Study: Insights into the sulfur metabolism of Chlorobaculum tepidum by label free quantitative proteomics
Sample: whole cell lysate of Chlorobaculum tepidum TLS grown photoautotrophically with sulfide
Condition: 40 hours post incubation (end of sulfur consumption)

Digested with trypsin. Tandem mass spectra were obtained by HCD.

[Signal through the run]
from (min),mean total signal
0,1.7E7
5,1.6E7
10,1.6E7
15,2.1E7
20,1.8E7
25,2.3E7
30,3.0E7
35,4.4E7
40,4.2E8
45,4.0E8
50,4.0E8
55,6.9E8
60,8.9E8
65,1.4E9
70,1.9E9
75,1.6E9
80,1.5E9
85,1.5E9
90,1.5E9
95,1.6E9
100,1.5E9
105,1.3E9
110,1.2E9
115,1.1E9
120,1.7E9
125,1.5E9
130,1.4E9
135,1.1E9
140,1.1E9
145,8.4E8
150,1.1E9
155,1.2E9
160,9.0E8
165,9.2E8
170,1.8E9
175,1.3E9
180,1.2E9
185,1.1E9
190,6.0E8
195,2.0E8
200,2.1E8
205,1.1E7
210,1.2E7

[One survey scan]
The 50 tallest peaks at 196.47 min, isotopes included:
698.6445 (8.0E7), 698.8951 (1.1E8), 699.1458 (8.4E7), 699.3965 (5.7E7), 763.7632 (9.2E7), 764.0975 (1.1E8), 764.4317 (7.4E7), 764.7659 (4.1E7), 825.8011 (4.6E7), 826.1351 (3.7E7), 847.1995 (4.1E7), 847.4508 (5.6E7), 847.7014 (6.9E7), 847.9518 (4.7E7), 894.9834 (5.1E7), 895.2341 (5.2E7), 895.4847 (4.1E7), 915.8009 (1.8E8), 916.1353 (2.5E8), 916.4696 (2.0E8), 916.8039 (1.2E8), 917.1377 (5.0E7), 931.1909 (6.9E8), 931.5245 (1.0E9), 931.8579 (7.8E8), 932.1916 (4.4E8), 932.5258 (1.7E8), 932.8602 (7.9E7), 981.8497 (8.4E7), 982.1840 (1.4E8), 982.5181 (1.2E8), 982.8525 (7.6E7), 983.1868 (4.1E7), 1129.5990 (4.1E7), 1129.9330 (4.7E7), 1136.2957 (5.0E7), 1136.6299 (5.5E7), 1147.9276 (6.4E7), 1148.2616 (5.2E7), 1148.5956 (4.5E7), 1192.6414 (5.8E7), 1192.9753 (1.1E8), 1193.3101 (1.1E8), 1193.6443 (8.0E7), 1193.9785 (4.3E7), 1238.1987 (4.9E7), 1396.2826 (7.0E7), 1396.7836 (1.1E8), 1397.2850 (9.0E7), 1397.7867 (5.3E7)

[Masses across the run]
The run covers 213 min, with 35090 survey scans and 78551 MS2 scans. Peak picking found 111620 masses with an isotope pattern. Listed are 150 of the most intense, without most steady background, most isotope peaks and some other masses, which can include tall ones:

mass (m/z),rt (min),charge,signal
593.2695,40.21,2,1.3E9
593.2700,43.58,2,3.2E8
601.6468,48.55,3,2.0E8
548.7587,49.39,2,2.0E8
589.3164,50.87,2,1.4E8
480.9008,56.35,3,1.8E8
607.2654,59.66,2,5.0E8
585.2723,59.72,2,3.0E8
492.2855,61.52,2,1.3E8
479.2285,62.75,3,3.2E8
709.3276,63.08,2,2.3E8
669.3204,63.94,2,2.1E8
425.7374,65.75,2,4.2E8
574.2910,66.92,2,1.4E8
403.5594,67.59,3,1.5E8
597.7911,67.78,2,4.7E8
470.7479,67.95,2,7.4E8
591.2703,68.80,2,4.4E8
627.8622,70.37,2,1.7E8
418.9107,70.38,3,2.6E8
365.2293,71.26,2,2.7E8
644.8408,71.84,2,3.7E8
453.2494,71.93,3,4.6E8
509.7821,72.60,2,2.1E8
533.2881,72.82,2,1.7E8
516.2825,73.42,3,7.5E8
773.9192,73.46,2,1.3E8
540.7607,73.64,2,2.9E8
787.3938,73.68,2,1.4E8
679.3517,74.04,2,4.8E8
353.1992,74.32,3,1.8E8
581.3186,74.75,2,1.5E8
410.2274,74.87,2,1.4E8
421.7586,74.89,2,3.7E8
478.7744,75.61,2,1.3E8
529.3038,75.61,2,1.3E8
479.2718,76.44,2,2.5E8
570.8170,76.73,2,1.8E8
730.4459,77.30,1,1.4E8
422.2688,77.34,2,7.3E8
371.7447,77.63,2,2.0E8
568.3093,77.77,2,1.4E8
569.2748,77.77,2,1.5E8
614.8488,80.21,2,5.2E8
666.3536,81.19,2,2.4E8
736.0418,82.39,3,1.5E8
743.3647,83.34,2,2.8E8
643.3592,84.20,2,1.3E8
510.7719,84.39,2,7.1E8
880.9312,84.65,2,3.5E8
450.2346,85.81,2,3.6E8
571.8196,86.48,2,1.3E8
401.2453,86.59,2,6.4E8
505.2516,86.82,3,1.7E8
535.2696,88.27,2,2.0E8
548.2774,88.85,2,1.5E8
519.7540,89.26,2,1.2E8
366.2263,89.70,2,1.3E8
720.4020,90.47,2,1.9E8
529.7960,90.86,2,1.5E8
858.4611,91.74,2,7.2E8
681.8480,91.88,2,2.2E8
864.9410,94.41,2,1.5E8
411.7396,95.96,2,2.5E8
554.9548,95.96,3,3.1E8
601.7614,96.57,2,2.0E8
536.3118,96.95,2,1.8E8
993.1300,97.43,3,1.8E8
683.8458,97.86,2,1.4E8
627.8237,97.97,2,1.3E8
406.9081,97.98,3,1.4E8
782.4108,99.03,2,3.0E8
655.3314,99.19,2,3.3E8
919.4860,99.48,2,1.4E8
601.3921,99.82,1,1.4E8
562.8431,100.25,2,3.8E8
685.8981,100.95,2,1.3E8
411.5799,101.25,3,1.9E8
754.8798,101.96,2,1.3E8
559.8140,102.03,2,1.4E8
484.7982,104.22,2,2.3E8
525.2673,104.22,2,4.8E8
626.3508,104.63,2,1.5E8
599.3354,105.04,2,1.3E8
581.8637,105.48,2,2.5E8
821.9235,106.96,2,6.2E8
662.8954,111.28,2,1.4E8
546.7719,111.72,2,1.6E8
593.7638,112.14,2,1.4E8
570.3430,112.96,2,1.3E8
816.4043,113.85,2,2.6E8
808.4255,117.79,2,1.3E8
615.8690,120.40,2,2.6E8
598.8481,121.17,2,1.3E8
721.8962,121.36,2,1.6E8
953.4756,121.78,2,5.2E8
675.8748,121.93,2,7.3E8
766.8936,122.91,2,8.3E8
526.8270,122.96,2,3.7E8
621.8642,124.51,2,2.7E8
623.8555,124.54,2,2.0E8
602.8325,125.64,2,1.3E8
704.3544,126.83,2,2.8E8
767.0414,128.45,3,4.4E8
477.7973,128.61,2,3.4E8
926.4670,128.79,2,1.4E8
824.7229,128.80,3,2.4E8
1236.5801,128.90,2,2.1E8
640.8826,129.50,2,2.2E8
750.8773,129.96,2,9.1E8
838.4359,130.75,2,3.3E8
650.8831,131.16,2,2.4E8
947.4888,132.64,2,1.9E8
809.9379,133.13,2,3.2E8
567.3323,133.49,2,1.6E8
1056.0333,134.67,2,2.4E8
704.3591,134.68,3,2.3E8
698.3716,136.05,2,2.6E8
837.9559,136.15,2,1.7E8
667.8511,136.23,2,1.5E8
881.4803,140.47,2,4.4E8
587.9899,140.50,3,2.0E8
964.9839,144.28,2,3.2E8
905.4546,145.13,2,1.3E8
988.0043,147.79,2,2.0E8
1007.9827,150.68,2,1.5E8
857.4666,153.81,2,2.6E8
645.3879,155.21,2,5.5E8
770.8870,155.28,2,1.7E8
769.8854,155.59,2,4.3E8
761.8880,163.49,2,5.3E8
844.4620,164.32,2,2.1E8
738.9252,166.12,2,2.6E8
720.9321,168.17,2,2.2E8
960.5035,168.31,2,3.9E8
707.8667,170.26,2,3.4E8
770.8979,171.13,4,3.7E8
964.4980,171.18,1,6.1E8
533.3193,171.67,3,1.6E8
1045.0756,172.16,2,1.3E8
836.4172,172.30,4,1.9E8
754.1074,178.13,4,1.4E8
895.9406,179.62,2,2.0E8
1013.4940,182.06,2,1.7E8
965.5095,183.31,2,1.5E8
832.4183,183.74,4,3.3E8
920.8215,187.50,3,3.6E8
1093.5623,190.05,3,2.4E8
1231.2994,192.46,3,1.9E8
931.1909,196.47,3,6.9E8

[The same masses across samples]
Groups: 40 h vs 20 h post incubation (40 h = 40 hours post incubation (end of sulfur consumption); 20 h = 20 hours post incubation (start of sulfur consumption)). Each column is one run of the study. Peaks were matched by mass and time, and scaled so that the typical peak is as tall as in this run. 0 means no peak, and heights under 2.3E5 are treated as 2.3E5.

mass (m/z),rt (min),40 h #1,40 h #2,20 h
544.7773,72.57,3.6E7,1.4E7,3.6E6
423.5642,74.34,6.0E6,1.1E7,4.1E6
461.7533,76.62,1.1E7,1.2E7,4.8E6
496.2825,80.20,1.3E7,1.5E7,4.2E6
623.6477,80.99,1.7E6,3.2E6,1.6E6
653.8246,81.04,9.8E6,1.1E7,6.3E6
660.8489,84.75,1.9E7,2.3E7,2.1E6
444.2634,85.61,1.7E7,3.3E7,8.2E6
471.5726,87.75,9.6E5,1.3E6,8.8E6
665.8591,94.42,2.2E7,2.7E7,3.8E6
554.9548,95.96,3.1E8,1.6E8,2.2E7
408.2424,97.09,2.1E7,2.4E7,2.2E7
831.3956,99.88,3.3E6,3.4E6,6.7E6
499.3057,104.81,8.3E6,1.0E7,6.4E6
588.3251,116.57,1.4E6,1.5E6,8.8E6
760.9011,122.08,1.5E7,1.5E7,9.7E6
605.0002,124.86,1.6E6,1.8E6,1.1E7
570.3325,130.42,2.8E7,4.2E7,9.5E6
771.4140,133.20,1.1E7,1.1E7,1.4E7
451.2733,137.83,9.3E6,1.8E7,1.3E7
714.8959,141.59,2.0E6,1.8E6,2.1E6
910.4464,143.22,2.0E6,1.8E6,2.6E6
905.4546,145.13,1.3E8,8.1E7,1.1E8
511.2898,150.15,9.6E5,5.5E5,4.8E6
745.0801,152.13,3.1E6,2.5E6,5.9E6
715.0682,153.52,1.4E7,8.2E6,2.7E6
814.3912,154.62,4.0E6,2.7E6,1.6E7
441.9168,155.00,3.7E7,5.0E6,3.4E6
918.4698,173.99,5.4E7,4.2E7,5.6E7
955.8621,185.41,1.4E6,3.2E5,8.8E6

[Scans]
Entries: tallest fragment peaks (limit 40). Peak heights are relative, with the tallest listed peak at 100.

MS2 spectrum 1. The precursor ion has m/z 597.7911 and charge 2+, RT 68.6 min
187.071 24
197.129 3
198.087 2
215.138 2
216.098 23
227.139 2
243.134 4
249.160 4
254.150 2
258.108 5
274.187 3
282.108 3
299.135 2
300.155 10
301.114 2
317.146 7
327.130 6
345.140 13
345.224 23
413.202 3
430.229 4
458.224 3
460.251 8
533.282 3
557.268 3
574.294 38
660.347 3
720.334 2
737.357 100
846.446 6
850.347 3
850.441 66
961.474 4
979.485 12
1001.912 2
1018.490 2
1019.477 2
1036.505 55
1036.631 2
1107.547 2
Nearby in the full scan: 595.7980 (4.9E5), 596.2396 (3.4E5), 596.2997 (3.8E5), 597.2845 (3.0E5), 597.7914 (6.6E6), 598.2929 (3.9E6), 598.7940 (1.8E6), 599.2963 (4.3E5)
Fragment annotation:
ion	m/z
y2	274.19
y3	345.22
y4	460.25
y5	574.29
y6	737.36
y7	850.44
y8	979.49
y9	1036.51
y10	1107.55
b3	216.10
b4	345.14
b5	458.22
y5-NH3	557.27
y6-NH3	720.33
y8-H2O	961.47
y9-H2O	1018.49
y9-NH3	1019.48
b3-H2O	198.09
b4-H2O	327.13
a4	317.15
a5	430.23
internal GE	187.07
internal EL-CO	215.14
internal EL	243.13
internal AGE	258.11
internal GEL	300.16
internal NDA	301.11
Candidate: SAGELYNDAVR
Reliability: 0.99
Also possible: none in contention
Source protein: Chlorosome protein C (csmC, Q46367)

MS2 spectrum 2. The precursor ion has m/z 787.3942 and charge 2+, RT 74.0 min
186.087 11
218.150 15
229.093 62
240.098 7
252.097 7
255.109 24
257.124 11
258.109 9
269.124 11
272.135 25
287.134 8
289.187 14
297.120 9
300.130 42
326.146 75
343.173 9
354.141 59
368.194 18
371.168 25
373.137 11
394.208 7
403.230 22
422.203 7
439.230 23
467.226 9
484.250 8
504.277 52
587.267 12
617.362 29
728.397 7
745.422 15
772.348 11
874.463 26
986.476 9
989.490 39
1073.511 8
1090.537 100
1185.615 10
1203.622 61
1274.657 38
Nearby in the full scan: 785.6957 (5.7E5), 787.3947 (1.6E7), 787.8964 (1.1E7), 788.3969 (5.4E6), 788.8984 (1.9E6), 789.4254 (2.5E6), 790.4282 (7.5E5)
Fragment annotation:
ion	m/z
y2	218.15
y3	289.19
y4	403.23
y5	504.28
y6	617.36
y7	745.42
y8	874.46
y9	989.49
y10	1090.54
y11	1203.62
y12	1274.66
b3	229.09
b4	300.13
b5	371.17
b6	484.25
y7-NH3	728.40
y10-NH3	1073.51
y11-H2O	1185.62
b5-NH3	354.14
b6-NH3	467.23
a4	272.14
a5	343.17
internal NA	186.09
internal EQ-H2O	240.10
internal NAA	257.12
internal EQ	258.11
internal TNA-H2O	269.12
internal TNA	287.13
internal DEQ	373.14
Candidate: GGNAALTDEQLTNAAK
Reliability: 0.99
Also possible: none in contention
Source protein: Cytochrome c-555, membrane-bound (CT0073, Q8KG95)

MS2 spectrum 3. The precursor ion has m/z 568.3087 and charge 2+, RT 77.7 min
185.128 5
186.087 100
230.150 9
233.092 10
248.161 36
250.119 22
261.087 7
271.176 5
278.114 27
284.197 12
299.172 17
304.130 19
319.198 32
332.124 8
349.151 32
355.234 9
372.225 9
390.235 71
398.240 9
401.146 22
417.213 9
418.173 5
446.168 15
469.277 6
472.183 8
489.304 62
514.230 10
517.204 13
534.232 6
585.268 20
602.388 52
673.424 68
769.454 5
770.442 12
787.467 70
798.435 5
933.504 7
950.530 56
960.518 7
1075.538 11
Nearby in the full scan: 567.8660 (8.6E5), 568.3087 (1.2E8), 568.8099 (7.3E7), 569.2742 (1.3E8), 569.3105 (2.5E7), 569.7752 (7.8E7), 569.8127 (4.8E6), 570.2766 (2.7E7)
Fragment annotation:
ion	m/z
y2	248.16
y3	319.20
y4	390.24
y5	489.30
y6	602.39
y7	673.42
y8	787.47
y9	950.53
b2	186.09
b3	349.15
b5	534.23
y2-H2O	230.15
y4-H2O	372.23
y8-H2O	769.45
y8-NH3	770.44
y9-NH3	933.50
b3-NH3	332.12
b4-NH3	446.17
b5-NH3	517.20
internal AL	185.13
internal NY-CO	250.12
internal NY	278.11
internal ALV	284.20
internal NAL	299.17
internal ALVA	355.23
internal NALV	398.24
Candidate: ANYNALVAATK
Reliability: 0.99
Also possible: none in contention
Source protein: Glutamate-1-semialdehyde 2,1-aminomutase (hemL, Q8KAQ7)

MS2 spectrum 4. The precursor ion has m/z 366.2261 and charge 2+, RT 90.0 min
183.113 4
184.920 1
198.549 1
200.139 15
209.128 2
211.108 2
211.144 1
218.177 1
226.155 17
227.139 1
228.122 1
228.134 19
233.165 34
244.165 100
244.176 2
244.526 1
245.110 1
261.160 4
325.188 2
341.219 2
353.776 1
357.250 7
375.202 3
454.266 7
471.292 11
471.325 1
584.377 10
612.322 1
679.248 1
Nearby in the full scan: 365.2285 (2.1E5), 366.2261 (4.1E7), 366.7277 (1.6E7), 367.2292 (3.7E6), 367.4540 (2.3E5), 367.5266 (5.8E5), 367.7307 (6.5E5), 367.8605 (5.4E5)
Fragment annotation:
ion	m/z
y2	244.17
y3	357.25
b4	375.20
y2-H2O	226.16
y2-NH3	227.14
internal IP	211.14
internal LF-CO	233.17
internal LF	261.16
Candidate: GLFGIPK
Reliability: 0.75
Also possible: none in contention
Source protein: DUF2141 domain-containing protein (CT1218, Q8KD37), if the peptide is right

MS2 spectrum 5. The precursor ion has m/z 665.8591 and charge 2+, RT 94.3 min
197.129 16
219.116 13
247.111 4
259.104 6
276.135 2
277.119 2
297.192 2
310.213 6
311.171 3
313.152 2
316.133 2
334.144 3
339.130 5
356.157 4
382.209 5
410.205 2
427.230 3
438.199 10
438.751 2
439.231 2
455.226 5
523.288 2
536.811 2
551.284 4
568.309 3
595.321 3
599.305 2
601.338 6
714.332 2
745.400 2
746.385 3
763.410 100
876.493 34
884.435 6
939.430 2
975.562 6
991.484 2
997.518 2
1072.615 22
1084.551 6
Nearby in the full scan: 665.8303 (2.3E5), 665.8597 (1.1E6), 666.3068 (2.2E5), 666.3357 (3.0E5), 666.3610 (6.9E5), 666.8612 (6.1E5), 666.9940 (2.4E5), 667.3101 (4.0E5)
Fragment annotation:
ion	m/z
y3	439.23
y5	595.32
y7	763.41
y7²⁺	382.21
y8	876.49
y8²⁺	438.75
y9	975.56
y10	1072.62
y10²⁺	536.81
b3	259.10
b4	356.16
b5	455.23
b6	568.31
y7-H2O	745.40
y7-NH3	746.39
b4-NH3	339.13
b5-NH3	438.20
b6-NH3	551.28
a5	427.23
internal PV	197.13
internal PVL	310.21
internal NPV	311.17
Candidate: SGNPVLPAGVTYR
Reliability: 0.99
Also possible: none in contention
Source protein: Glycosyl hydrolase, family 65 (CT0838, Q8KE52)
Probable co-eluting peptide: M(ox)VSLGIDTYSTK, charge 2, m/z 665.83; its peaks: b2 247.11, b3 334.14, y5 599.31, y6 714.33, y8 884.44, y9 997.52, y10 1084.55

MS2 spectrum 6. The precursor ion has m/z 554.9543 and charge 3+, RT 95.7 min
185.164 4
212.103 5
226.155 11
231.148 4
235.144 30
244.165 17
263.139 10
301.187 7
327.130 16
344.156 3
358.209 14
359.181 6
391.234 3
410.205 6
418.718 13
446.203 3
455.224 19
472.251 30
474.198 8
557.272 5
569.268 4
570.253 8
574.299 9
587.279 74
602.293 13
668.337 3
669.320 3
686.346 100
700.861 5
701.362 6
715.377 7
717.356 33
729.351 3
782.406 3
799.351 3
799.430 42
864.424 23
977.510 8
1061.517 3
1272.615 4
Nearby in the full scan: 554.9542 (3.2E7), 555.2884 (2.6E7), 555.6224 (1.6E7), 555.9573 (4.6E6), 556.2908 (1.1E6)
Fragment annotation:
ion	m/z
y2	244.17
y3	301.19
y4	358.21
y5	472.25
y6	587.28
y7	686.35
y8	799.43
y10	1061.52
y12	1272.62
y13²⁺	700.86
b2	263.14
b3	391.23
b6	717.36
b6²⁺	359.18
b7	864.42
b8	977.51
y2-H2O	226.16
y5-NH3	455.22
y6-H2O	569.27
y6-NH3	570.25
y7-H2O	668.34
y7-NH3	669.32
y8-NH3	782.41
a2	235.14
internal PN	212.10
internal PND	327.13
internal PNDF	474.20
y13²⁺ isotope	701.36
Candidate: YVKPNDFLVDNGGPK
Reliability: 0.99
Also possible: none in contention
Source protein: Hemagglutinin-related protein (CT0068, Q8KGA0)

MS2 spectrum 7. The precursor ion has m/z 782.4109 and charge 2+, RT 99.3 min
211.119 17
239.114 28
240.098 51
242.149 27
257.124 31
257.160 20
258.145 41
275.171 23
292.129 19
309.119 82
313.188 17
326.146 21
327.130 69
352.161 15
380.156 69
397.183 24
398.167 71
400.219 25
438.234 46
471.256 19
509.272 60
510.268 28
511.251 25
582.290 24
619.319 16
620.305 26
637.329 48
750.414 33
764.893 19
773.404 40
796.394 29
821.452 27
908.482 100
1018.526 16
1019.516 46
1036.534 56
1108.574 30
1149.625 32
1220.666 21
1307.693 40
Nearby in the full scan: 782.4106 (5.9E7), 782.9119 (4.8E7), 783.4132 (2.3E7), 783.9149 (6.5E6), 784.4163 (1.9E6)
Fragment annotation:
ion	m/z
y2	275.17
y3	438.23
y4	509.27
y5	637.33
y6	750.41
y7	821.45
y8	908.48
y9	1036.53
y10	1149.63
y11	1220.67
y12	1307.69
b2	257.12
y2-H2O	257.16
y2-NH3	258.15
y5-NH3	620.31
y9-H2O	1018.53
y9-NH3	1019.52
b2-H2O	239.11
b2-NH3	240.10
b3-H2O	326.15
b3-NH3	327.13
b4-H2O	397.18
b4-NH3	398.17
b5-H2O	510.27
b5-NH3	511.25
b8-H2O	796.39
b11-H2O	1108.57
p-H2O²⁺	773.40
internal LQ	242.15
internal YQ	292.13
internal ALQ	313.19
internal QSAL	400.22
Candidate: QQSALQSAIQAYQK
Reliability: 0.99
Also possible: none in contention
Source protein: Outer membrane protein OmpH (ompH, Q8KFR8)

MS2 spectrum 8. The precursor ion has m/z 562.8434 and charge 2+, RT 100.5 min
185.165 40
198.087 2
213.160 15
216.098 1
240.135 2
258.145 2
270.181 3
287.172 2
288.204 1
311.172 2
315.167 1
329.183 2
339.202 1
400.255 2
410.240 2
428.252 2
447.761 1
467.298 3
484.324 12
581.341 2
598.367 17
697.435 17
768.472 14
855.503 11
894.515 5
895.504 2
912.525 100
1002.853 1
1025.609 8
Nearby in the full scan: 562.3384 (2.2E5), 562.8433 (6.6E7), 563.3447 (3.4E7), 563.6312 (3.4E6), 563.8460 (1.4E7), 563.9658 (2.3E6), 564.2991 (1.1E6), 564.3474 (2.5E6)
Fragment annotation:
ion	m/z
y2	288.20
y4	484.32
y5	598.37
y6	697.44
y7	768.47
y8	855.50
y9	912.53
y10	1025.61
b2	213.16
b3	270.18
b5	428.25
y4-NH3	467.30
y5-NH3	581.34
y9-H2O	894.52
y9-NH3	895.50
y9-H2O²⁺	447.76
b4-H2O	339.20
b5-H2O	410.24
a2	185.17
a5	400.26
internal GSA-H2O	198.09
internal GSA	216.10
internal LGS-H2O	240.14
internal LGS	258.15
internal VNP	311.17
internal GSAV	315.17
internal LGSA	329.18
Candidate: VLGSAVNPVLR
Reliability: 0.99
Also possible: none in contention
Source protein: Isocitrate dehydrogenase [NADP] (icd, Q8KFH5)

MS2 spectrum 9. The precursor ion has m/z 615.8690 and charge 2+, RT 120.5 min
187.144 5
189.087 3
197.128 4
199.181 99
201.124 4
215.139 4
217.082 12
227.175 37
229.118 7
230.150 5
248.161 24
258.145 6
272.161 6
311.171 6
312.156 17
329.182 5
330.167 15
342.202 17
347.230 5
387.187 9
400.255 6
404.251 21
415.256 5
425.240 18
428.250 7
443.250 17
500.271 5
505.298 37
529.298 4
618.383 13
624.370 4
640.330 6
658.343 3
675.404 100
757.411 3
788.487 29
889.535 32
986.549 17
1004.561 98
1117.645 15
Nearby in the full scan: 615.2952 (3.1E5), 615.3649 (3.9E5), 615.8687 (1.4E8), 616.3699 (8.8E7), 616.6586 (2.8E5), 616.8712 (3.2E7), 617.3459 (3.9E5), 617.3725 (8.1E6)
Fragment annotation:
ion	m/z
y2	248.16
y3	347.23
y4	404.25
y5	505.30
y6	618.38
y7	675.40
y8	788.49
y9	889.54
y10	1004.56
y11	1117.65
b2	227.18
b3	342.20
b4	443.25
y2-H2O	230.15
y10-H2O	986.55
b4-H2O	425.24
a2	199.18
a4	415.26
internal TI-CO	187.14
internal DT-CO	189.09
internal TI-H2O	197.13
internal VT	201.12
internal TI	215.14
internal DT	217.08
internal LD	229.12
internal TGV	258.15
internal TIG	272.16
internal LDT-H2O	312.16
internal GITG	329.18
internal LDT	330.17
internal DTIG	387.19
Candidate: LLDTIGITGVTK
Reliability: 0.99
Also possible: none in contention
Source protein: Glutamine synthetase (glnA, Q8KCK4)

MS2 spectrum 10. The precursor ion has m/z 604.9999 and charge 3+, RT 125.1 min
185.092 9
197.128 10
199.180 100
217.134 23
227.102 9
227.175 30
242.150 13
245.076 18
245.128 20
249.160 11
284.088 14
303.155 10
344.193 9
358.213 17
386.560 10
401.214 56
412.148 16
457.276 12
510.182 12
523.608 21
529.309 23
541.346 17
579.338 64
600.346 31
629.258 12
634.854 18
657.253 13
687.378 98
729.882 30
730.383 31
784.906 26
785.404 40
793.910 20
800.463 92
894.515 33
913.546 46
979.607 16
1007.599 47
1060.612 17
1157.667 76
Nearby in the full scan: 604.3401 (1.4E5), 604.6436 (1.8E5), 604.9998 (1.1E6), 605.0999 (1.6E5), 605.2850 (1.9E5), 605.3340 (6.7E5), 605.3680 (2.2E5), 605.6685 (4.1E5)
Fragment annotation:
ion	m/z
y3	401.21
y4	529.31
y5	600.35
y6	687.38
y6²⁺	344.19
y7	800.46
y8	913.55
y8²⁺	457.28
y9	1060.61
y10	1157.67
y10²⁺	579.34
y13²⁺	729.88
y14²⁺	793.91
b2	227.18
y11-H2O²⁺	634.85
y14-H2O²⁺	784.91
y14-NH3²⁺	785.40
a2	199.18
internal PF-CO	217.13
internal EP	227.10
internal LQ	242.15
internal DE	245.08
internal PF	245.13
internal PFL	358.21
y13²⁺ isotope	730.38
Candidate: LLQGDEPFLLSAKPER
Reliability: 0.99
Also possible: none in contention
Source protein: ATP-dependent RNA helicase DeaD (deaD-1, Q8KET5)

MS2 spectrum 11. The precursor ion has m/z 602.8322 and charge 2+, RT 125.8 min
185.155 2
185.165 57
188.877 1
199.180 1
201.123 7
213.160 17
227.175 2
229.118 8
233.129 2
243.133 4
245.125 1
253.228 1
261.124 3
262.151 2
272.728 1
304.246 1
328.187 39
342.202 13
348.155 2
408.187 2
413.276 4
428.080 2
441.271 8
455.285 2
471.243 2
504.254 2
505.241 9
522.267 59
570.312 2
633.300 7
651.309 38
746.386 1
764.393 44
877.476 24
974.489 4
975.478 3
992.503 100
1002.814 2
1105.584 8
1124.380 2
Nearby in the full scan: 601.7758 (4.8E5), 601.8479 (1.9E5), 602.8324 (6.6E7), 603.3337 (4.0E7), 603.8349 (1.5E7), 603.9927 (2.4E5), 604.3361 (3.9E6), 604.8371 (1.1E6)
Fragment annotation:
ion	m/z
y2	262.15
y4	522.27
y5	651.31
y6	764.39
y7	877.48
y8	992.50
y9	1105.58
b2	213.16
b3	328.19
b4	441.27
y2-NH3	245.13
y3-NH3	408.19
y4-H2O	504.25
y4-NH3	505.24
y5-H2O	633.30
y6-H2O	746.39
y8-H2O	974.49
y8-NH3	975.48
a2	185.17
a4	413.28
internal LL-CO	199.18
internal ID-CO	201.12
internal LL	227.18
internal ID	229.12
internal PY-CO	233.13
internal LE	243.13
internal PY	261.12
internal IDL	342.20
internal PYS	348.16
internal IDLL	455.29
internal DLLE	471.24
Candidate: VIDLLEPYSR
Reliability: 0.99
Also possible: none in contention
Source protein: ATP synthase subunit beta 2 (atpD2, Q8KAC9)

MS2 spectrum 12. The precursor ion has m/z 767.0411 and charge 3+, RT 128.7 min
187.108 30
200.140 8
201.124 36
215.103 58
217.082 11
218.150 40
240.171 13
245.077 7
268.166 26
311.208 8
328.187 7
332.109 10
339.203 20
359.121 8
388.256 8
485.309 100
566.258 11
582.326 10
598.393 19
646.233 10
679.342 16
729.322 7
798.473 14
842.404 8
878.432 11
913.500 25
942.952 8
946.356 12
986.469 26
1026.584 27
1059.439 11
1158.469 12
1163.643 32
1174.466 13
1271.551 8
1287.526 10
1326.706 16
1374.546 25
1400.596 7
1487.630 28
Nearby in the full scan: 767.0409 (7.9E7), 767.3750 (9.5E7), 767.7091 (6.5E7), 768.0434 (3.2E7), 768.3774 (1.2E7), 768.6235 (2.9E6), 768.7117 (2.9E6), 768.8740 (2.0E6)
Fragment annotation:
ion	m/z
y2	218.15
y4	388.26
y5	485.31
y6	598.39
y8	798.47
y9	913.50
y10	1026.58
y11	1163.64
y11²⁺	582.33
y12	1326.71
y16²⁺	878.43
y17²⁺	942.95
y18²⁺	986.47
b2	215.10
b3	328.19
y2-H2O	200.14
y2-NH3	201.12
a2	187.11
internal SE	217.08
internal ED	245.08
internal LPG	268.17
internal SED	332.11
internal PGIA	339.20
internal DEN	359.12
Candidate: VDISEDENAYHLDAELPGIAK
Reliability: 0.99
Also possible: none in contention
Source protein: Heat shock protein, HSP20 family (CT0644, Q8KEP2)

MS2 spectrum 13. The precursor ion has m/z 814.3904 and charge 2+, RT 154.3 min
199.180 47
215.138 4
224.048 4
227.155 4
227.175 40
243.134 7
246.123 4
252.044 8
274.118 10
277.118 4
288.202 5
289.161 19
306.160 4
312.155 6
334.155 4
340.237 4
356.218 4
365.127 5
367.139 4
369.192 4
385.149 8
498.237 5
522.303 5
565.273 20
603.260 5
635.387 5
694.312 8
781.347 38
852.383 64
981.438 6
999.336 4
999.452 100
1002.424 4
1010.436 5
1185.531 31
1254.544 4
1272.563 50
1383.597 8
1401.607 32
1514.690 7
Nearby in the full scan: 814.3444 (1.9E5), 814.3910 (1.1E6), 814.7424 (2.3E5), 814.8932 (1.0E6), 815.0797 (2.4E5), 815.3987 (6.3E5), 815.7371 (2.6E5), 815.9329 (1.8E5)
Fragment annotation:
ion	m/z
y3	289.16
y5	565.27
y6	694.31
y7	781.35
y8	852.38
y9	999.45
y10	1185.53
y11	1272.56
y12	1401.61
y13	1514.69
b2	227.18
b3	356.22
y9-H2O	981.44
y11-H2O	1254.54
y12-H2O	1383.60
a2	199.18
internal LE-CO	215.14
internal LE	243.13
internal SW-CO	246.12
internal SW	274.12
internal EF	277.12
internal WF-CO	306.16
internal WF	334.16
Candidate: ILESWFASEFEGGR
Reliability: 0.99
Also possible: none in contention
Source protein: Ribose-5-phosphate isomerase (rpiB, Q8KDK0)

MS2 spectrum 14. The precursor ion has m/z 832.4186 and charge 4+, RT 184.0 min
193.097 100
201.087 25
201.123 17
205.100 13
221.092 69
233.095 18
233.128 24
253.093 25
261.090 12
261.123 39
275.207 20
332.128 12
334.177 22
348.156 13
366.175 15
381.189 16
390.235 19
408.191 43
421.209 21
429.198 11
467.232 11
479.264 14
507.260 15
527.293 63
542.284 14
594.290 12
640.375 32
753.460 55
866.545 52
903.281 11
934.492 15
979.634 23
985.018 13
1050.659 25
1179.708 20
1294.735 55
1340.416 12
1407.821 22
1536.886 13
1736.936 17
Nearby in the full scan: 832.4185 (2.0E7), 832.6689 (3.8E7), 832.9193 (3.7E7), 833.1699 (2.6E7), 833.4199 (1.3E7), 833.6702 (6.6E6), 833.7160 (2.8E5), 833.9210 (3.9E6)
Fragment annotation:
ion	m/z
y2	275.21
y3	390.24
y4	527.29
y5	640.38
y6	753.46
y7	866.55
y8	979.63
y9	1050.66
y10	1179.71
y11	1294.74
y12	1407.82
y15	1736.94
y16²⁺	934.49
y17²⁺	985.02
b2	221.09
b3	334.18
b4	421.21
a2	193.10
internal EA	201.09
internal LS	201.12
internal TM-CO	205.10
internal TM	233.10
internal PY-CO	233.13
internal HD	253.09
internal ME	261.09
internal PY	261.12
internal MEA	332.13
internal SPY	348.16
internal IHD	366.18
internal HDK	381.19
internal PYF	408.19
internal AELD	429.20
internal LIHD	479.26
internal PYFV	507.26
Candidate: GYLSPYFVTNSETMEAELDEALILIHDKK
Reliability: 0.99
Also possible: none in contention
Source protein: Chaperonin GroEL (groEL, Q8KF02)

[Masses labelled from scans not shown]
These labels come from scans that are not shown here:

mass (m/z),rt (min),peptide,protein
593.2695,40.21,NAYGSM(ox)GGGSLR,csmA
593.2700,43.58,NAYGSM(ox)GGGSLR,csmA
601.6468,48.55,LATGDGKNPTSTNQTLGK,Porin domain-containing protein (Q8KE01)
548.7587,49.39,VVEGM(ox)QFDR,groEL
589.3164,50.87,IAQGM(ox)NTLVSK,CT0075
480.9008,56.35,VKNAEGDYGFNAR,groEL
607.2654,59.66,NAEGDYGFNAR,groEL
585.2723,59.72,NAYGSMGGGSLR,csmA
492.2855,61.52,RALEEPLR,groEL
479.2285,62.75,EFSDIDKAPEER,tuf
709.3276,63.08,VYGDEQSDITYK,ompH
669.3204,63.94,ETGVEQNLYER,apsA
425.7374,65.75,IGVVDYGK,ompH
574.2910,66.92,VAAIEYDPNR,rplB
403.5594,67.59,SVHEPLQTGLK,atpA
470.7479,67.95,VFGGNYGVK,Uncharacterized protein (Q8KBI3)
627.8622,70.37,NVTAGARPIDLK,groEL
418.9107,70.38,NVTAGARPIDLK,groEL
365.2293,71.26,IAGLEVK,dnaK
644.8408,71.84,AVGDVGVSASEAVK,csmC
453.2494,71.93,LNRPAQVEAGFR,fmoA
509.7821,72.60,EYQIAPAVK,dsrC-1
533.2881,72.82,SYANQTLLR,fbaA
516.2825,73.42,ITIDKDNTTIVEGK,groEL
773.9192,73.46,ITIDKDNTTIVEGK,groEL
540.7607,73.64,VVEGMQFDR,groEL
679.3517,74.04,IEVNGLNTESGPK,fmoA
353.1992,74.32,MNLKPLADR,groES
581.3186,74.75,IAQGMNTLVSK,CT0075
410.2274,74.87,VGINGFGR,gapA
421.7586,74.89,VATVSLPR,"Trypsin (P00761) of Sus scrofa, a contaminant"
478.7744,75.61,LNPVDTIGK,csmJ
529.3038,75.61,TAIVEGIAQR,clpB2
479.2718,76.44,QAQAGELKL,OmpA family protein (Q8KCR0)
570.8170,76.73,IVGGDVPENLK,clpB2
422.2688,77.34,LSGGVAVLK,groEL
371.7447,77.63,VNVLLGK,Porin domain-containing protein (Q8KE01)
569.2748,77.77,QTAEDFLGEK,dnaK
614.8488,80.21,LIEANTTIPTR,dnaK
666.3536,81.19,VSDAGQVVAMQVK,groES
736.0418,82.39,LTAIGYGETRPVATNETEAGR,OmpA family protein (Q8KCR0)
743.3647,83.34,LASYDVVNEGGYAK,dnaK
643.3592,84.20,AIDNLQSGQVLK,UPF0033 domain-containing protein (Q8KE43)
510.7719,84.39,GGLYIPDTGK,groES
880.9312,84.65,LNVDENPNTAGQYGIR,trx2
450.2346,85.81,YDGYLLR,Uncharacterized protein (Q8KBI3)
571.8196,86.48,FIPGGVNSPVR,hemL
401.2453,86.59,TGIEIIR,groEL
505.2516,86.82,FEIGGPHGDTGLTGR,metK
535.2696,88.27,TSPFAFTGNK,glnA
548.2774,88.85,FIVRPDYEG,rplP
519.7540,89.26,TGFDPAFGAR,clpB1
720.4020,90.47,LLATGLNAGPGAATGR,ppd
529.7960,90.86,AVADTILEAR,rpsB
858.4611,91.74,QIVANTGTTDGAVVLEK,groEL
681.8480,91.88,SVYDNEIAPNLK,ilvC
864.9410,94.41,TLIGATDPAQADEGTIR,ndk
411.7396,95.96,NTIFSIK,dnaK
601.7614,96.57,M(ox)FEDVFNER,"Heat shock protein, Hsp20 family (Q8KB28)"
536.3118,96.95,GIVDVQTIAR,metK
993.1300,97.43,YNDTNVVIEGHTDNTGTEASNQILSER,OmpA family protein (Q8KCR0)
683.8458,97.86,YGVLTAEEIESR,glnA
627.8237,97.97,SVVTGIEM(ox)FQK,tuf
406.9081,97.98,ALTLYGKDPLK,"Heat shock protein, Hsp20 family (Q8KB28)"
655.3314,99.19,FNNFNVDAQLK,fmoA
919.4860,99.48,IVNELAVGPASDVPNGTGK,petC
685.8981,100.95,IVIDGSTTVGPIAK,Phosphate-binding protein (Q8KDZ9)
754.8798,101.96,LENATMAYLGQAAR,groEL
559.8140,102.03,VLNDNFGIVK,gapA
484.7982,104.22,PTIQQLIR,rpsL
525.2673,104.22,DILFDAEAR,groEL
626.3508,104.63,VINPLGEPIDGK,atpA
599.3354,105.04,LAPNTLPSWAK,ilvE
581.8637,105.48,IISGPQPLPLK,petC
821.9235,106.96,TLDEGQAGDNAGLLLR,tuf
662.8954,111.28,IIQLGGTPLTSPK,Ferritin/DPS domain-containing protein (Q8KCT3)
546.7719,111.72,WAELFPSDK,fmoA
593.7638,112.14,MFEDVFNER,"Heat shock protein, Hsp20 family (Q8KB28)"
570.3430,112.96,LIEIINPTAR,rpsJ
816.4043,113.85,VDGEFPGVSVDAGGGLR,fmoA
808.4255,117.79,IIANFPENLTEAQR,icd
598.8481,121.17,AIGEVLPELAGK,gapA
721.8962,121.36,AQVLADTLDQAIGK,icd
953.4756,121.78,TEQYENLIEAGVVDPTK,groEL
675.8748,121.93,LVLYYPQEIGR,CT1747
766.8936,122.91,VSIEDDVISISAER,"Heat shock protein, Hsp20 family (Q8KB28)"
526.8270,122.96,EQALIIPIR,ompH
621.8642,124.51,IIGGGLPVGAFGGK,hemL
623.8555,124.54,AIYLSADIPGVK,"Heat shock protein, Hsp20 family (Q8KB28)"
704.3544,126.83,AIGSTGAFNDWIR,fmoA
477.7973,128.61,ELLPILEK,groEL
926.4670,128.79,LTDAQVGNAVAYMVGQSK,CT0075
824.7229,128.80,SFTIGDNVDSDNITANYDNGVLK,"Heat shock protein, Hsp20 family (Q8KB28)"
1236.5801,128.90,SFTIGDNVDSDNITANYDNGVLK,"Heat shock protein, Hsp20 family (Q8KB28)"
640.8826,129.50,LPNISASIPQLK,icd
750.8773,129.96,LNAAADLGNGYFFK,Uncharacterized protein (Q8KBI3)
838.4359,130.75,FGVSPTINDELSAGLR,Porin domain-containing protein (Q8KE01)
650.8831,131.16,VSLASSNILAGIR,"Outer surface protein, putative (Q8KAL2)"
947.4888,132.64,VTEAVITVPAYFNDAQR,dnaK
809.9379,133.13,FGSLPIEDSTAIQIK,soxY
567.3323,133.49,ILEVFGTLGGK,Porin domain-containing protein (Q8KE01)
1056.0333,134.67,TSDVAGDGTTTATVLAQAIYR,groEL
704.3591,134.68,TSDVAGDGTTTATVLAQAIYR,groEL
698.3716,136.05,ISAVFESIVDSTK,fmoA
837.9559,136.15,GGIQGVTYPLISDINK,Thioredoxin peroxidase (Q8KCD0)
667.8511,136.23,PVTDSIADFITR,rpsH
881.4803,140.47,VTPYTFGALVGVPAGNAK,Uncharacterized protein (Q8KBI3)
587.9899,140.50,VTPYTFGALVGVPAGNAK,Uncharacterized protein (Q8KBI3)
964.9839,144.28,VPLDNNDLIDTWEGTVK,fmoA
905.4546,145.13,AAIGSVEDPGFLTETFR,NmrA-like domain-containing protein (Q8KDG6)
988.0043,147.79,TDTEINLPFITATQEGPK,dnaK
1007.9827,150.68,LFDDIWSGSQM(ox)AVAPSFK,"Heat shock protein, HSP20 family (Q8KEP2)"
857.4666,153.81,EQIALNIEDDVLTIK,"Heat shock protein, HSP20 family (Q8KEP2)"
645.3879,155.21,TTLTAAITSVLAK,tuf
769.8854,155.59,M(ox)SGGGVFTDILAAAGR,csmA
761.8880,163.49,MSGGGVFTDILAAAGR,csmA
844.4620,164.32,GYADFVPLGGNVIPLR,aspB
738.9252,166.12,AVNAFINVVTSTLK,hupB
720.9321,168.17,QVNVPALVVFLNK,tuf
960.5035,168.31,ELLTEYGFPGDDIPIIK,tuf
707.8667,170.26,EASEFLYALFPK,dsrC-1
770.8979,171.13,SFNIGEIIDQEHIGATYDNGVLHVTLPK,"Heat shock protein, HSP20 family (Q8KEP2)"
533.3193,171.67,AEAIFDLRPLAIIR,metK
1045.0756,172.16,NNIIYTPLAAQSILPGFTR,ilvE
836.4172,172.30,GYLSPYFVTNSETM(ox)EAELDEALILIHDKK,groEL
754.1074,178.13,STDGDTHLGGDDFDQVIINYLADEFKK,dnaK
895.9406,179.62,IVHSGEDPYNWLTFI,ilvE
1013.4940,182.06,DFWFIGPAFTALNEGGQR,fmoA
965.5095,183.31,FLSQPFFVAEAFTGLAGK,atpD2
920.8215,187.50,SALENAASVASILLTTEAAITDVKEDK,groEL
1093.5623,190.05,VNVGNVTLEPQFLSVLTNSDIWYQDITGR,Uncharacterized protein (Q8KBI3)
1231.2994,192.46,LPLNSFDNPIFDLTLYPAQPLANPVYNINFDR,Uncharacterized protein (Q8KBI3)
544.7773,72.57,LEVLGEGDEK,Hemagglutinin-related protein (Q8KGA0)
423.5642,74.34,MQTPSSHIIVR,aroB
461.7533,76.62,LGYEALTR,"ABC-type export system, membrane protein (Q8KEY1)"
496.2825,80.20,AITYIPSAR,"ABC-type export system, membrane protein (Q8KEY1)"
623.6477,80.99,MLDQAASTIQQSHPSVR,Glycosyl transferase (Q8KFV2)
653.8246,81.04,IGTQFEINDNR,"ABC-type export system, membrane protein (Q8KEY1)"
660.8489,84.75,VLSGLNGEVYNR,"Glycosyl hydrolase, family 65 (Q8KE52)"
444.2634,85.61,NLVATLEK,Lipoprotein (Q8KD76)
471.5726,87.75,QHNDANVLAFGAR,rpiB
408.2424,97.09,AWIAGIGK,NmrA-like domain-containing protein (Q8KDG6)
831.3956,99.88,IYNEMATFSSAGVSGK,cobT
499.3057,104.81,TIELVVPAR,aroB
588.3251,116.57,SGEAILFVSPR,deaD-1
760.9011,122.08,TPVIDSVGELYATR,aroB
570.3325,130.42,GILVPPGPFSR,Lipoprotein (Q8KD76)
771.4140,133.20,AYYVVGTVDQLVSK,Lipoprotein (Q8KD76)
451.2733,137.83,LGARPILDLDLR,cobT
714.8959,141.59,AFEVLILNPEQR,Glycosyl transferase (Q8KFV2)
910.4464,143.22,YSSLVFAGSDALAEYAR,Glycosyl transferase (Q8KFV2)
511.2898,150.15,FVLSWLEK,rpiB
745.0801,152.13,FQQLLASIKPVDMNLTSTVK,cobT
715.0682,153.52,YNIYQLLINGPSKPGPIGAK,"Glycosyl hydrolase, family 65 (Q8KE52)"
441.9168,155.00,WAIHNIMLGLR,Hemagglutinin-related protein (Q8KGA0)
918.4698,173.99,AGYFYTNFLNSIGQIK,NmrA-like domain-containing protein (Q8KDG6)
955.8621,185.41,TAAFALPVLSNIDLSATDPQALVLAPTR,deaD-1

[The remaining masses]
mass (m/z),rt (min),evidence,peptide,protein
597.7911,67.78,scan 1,SAGELYNDAVR,csmC
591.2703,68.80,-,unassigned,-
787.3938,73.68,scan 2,GGNAALTDEQLTNAAK,"Cytochrome c-555, membrane-bound (Q8KG95)"
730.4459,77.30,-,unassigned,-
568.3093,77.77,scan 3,ANYNALVAATK,hemL
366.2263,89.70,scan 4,GLFGIPK (uncertain),"DUF2141 domain-containing protein (Q8KD37), if the peptide is right"
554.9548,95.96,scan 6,YVKPNDFLVDNGGPK,Hemagglutinin-related protein (Q8KGA0)
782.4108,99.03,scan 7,QQSALQSAIQAYQK,ompH
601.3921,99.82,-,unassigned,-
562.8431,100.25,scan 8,VLGSAVNPVLR,icd
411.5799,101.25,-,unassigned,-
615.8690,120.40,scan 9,LLDTIGITGVTK,glnA
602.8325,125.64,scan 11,VIDLLEPYSR,atpD2
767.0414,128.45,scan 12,VDISEDENAYHLDAELPGIAK,"Heat shock protein, HSP20 family (Q8KEP2)"
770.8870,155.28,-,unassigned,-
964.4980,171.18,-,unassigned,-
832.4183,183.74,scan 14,GYLSPYFVTNSETMEAELDEALILIHDKK,groEL
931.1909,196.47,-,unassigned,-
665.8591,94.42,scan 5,SGNPVLPAGVTYR,"Glycosyl hydrolase, family 65 (Q8KE52)"
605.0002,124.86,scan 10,LLQGDEPFLLSAKPER,deaD-1
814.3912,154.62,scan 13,ILESWFASEFEGGR,rpiB

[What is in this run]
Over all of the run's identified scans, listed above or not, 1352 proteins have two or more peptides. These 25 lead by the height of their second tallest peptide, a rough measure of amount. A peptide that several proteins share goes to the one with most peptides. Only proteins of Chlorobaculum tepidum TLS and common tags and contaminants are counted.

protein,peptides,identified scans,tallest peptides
"Uncharacterized protein (CT1804, Q8KBI3)",43,356,9.1E8 7.4E8 4.4E8
"Chaperonin GroEL (groEL, Q8KF02)",143,853,7.5E8 7.3E8 7.2E8
"Elongation factor Tu (tuf, Q8KAH0)",65,322,6.2E8 5.5E8 3.9E8
"Bacteriochlorophyll c-binding protein (csmA, P0A314)",15,338,1.3E9 5.3E8 6.7E7
"Bacteriochlorophyll a protein (fmoA, Q46393)",60,334,4.8E8 4.6E8 3.3E8
"Outer membrane protein OmpH (ompH, Q8KFR8)",16,149,4.2E8 3.7E8 3.0E8
"Heat shock protein, HSP20 family (CT0644, Q8KEP2)",18,75,4.4E8 3.7E8 2.6E8
"Chlorosome protein C (csmC, Q46367)",10,35,4.7E8 3.7E8 1.2E8
"Chaperone protein DnaK (dnaK, Q8KEP3)",74,303,5.2E8 2.8E8 2.7E8
"Heat shock protein, Hsp20 family (CT1970, Q8KB28)",32,232,8.3E8 2.4E8 2.0E8
"Co-chaperonin GroES (groES, Q8KF03)",25,206,7.1E8 2.4E8 1.8E8
"Isocitrate dehydrogenase [NADP] (icd, Q8KFH5)",82,450,3.8E8 2.2E8 1.6E8
"Sulfite reductase, dissimilatory-type, gamma subunit (dsrC-1, Q8K5F4)",12,57,3.4E8 2.1E8 3.9E7
"Glutamine synthetase (glnA, Q8KCK4)",78,334,2.6E8 2.0E8 1.4E8
"Porin domain-containing protein (CT0893, Q8KE01)",43,127,3.3E8 2.0E8 2.0E8
"OmpA family protein (CT1353, Q8KCR0)",32,88,2.5E8 1.8E8 1.5E8
"S-adenosylmethionine synthase (metK, Q8KEG7)",43,105,1.8E8 1.7E8 1.6E8
"ATP synthase subunit beta 2 (atpD2, Q8KAC9)",55,257,1.9E8 1.5E8 1.3E8
"ATP synthase subunit alpha (atpA, Q8KAW8)",51,176,1.5E8 1.5E8 1.2E8
"Glutamate-1-semialdehyde 2,1-aminomutase (hemL, Q8KAQ7)",31,231,2.7E8 1.4E8 1.3E8
"Cytochrome c-555 (CT0075, Q8KG93)",4,101,1.5E8 1.4E8 2.2E6
"Glyceraldehyde-3-phosphate dehydrogenase (gapA, Q8KCE2)",23,98,1.4E8 1.4E8 1.3E8
"Cytochrome b6-f complex iron-sulfur subunit (petC, Q9F722)",20,86,2.5E8 1.4E8 5.9E7
"Branched-chain-amino-acid aminotransferase (ilvE, Q8KC21)",27,86,2.0E8 1.3E8 1.3E8
"Probable chaperone protein ClpB 2 (clpB2, Q8KA87)",38,84,1.8E8 1.3E8 1.2E8

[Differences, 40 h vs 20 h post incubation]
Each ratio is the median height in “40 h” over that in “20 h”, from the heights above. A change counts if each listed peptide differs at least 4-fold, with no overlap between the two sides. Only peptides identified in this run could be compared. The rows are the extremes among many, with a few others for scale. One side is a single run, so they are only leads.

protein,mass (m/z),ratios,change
"Hemagglutinin-related protein (CT0068, Q8KGA0)","554.9548, 441.9168, 544.7773","11, 6.2, 6.9",up in 40 h
"Glycosyl hydrolase, family 65 (CT0838, Q8KE52)","665.8591, 660.8489, 715.0682","6.4, 10, 4.1",up in 40 h
"Lipoprotein (CT1178, Q8KD76)","570.3325, 444.2634, 771.4140","3.7, 3, 0.79",no clear difference
"ABC-type export system, membrane protein (CT0551, Q8KEY1)","496.2825, 461.7533, 653.8246","3.3, 2.4, 1.7",no clear difference
"3-dehydroquinate synthase (aroB, Q8KCK9)","760.9011, 499.3057, 423.5642","1.55, 1.4, 2.1",no clear difference
"NmrA-like domain-containing protein (CT1084, Q8KDG6)","905.4546, 918.4698, 408.2424","0.96, 0.86, 1",no clear difference
"Glycosyl transferase (CT0219, Q8KFV2)","910.4464, 714.8959, 623.6477","0.73, 0.9, 1.53",no clear difference
"Nicotinate-nucleotide--dimethylbenzimidazole phosphoribosyltransferase (cobT, Q8KDU8)","451.2733, 831.3956, 745.0801","1.1, 0.5, 0.47",no clear difference
"Ribose-5-phosphate isomerase (rpiB, Q8KDK0)","814.3912, 511.2898, 471.5726","0.21, 0.16, 0.13",down in 40 h
"ATP-dependent RNA helicase DeaD (deaD-1, Q8KET5)","605.0002, 588.3251, 955.8621","0.15, 0.16, 0.098",down in 40 h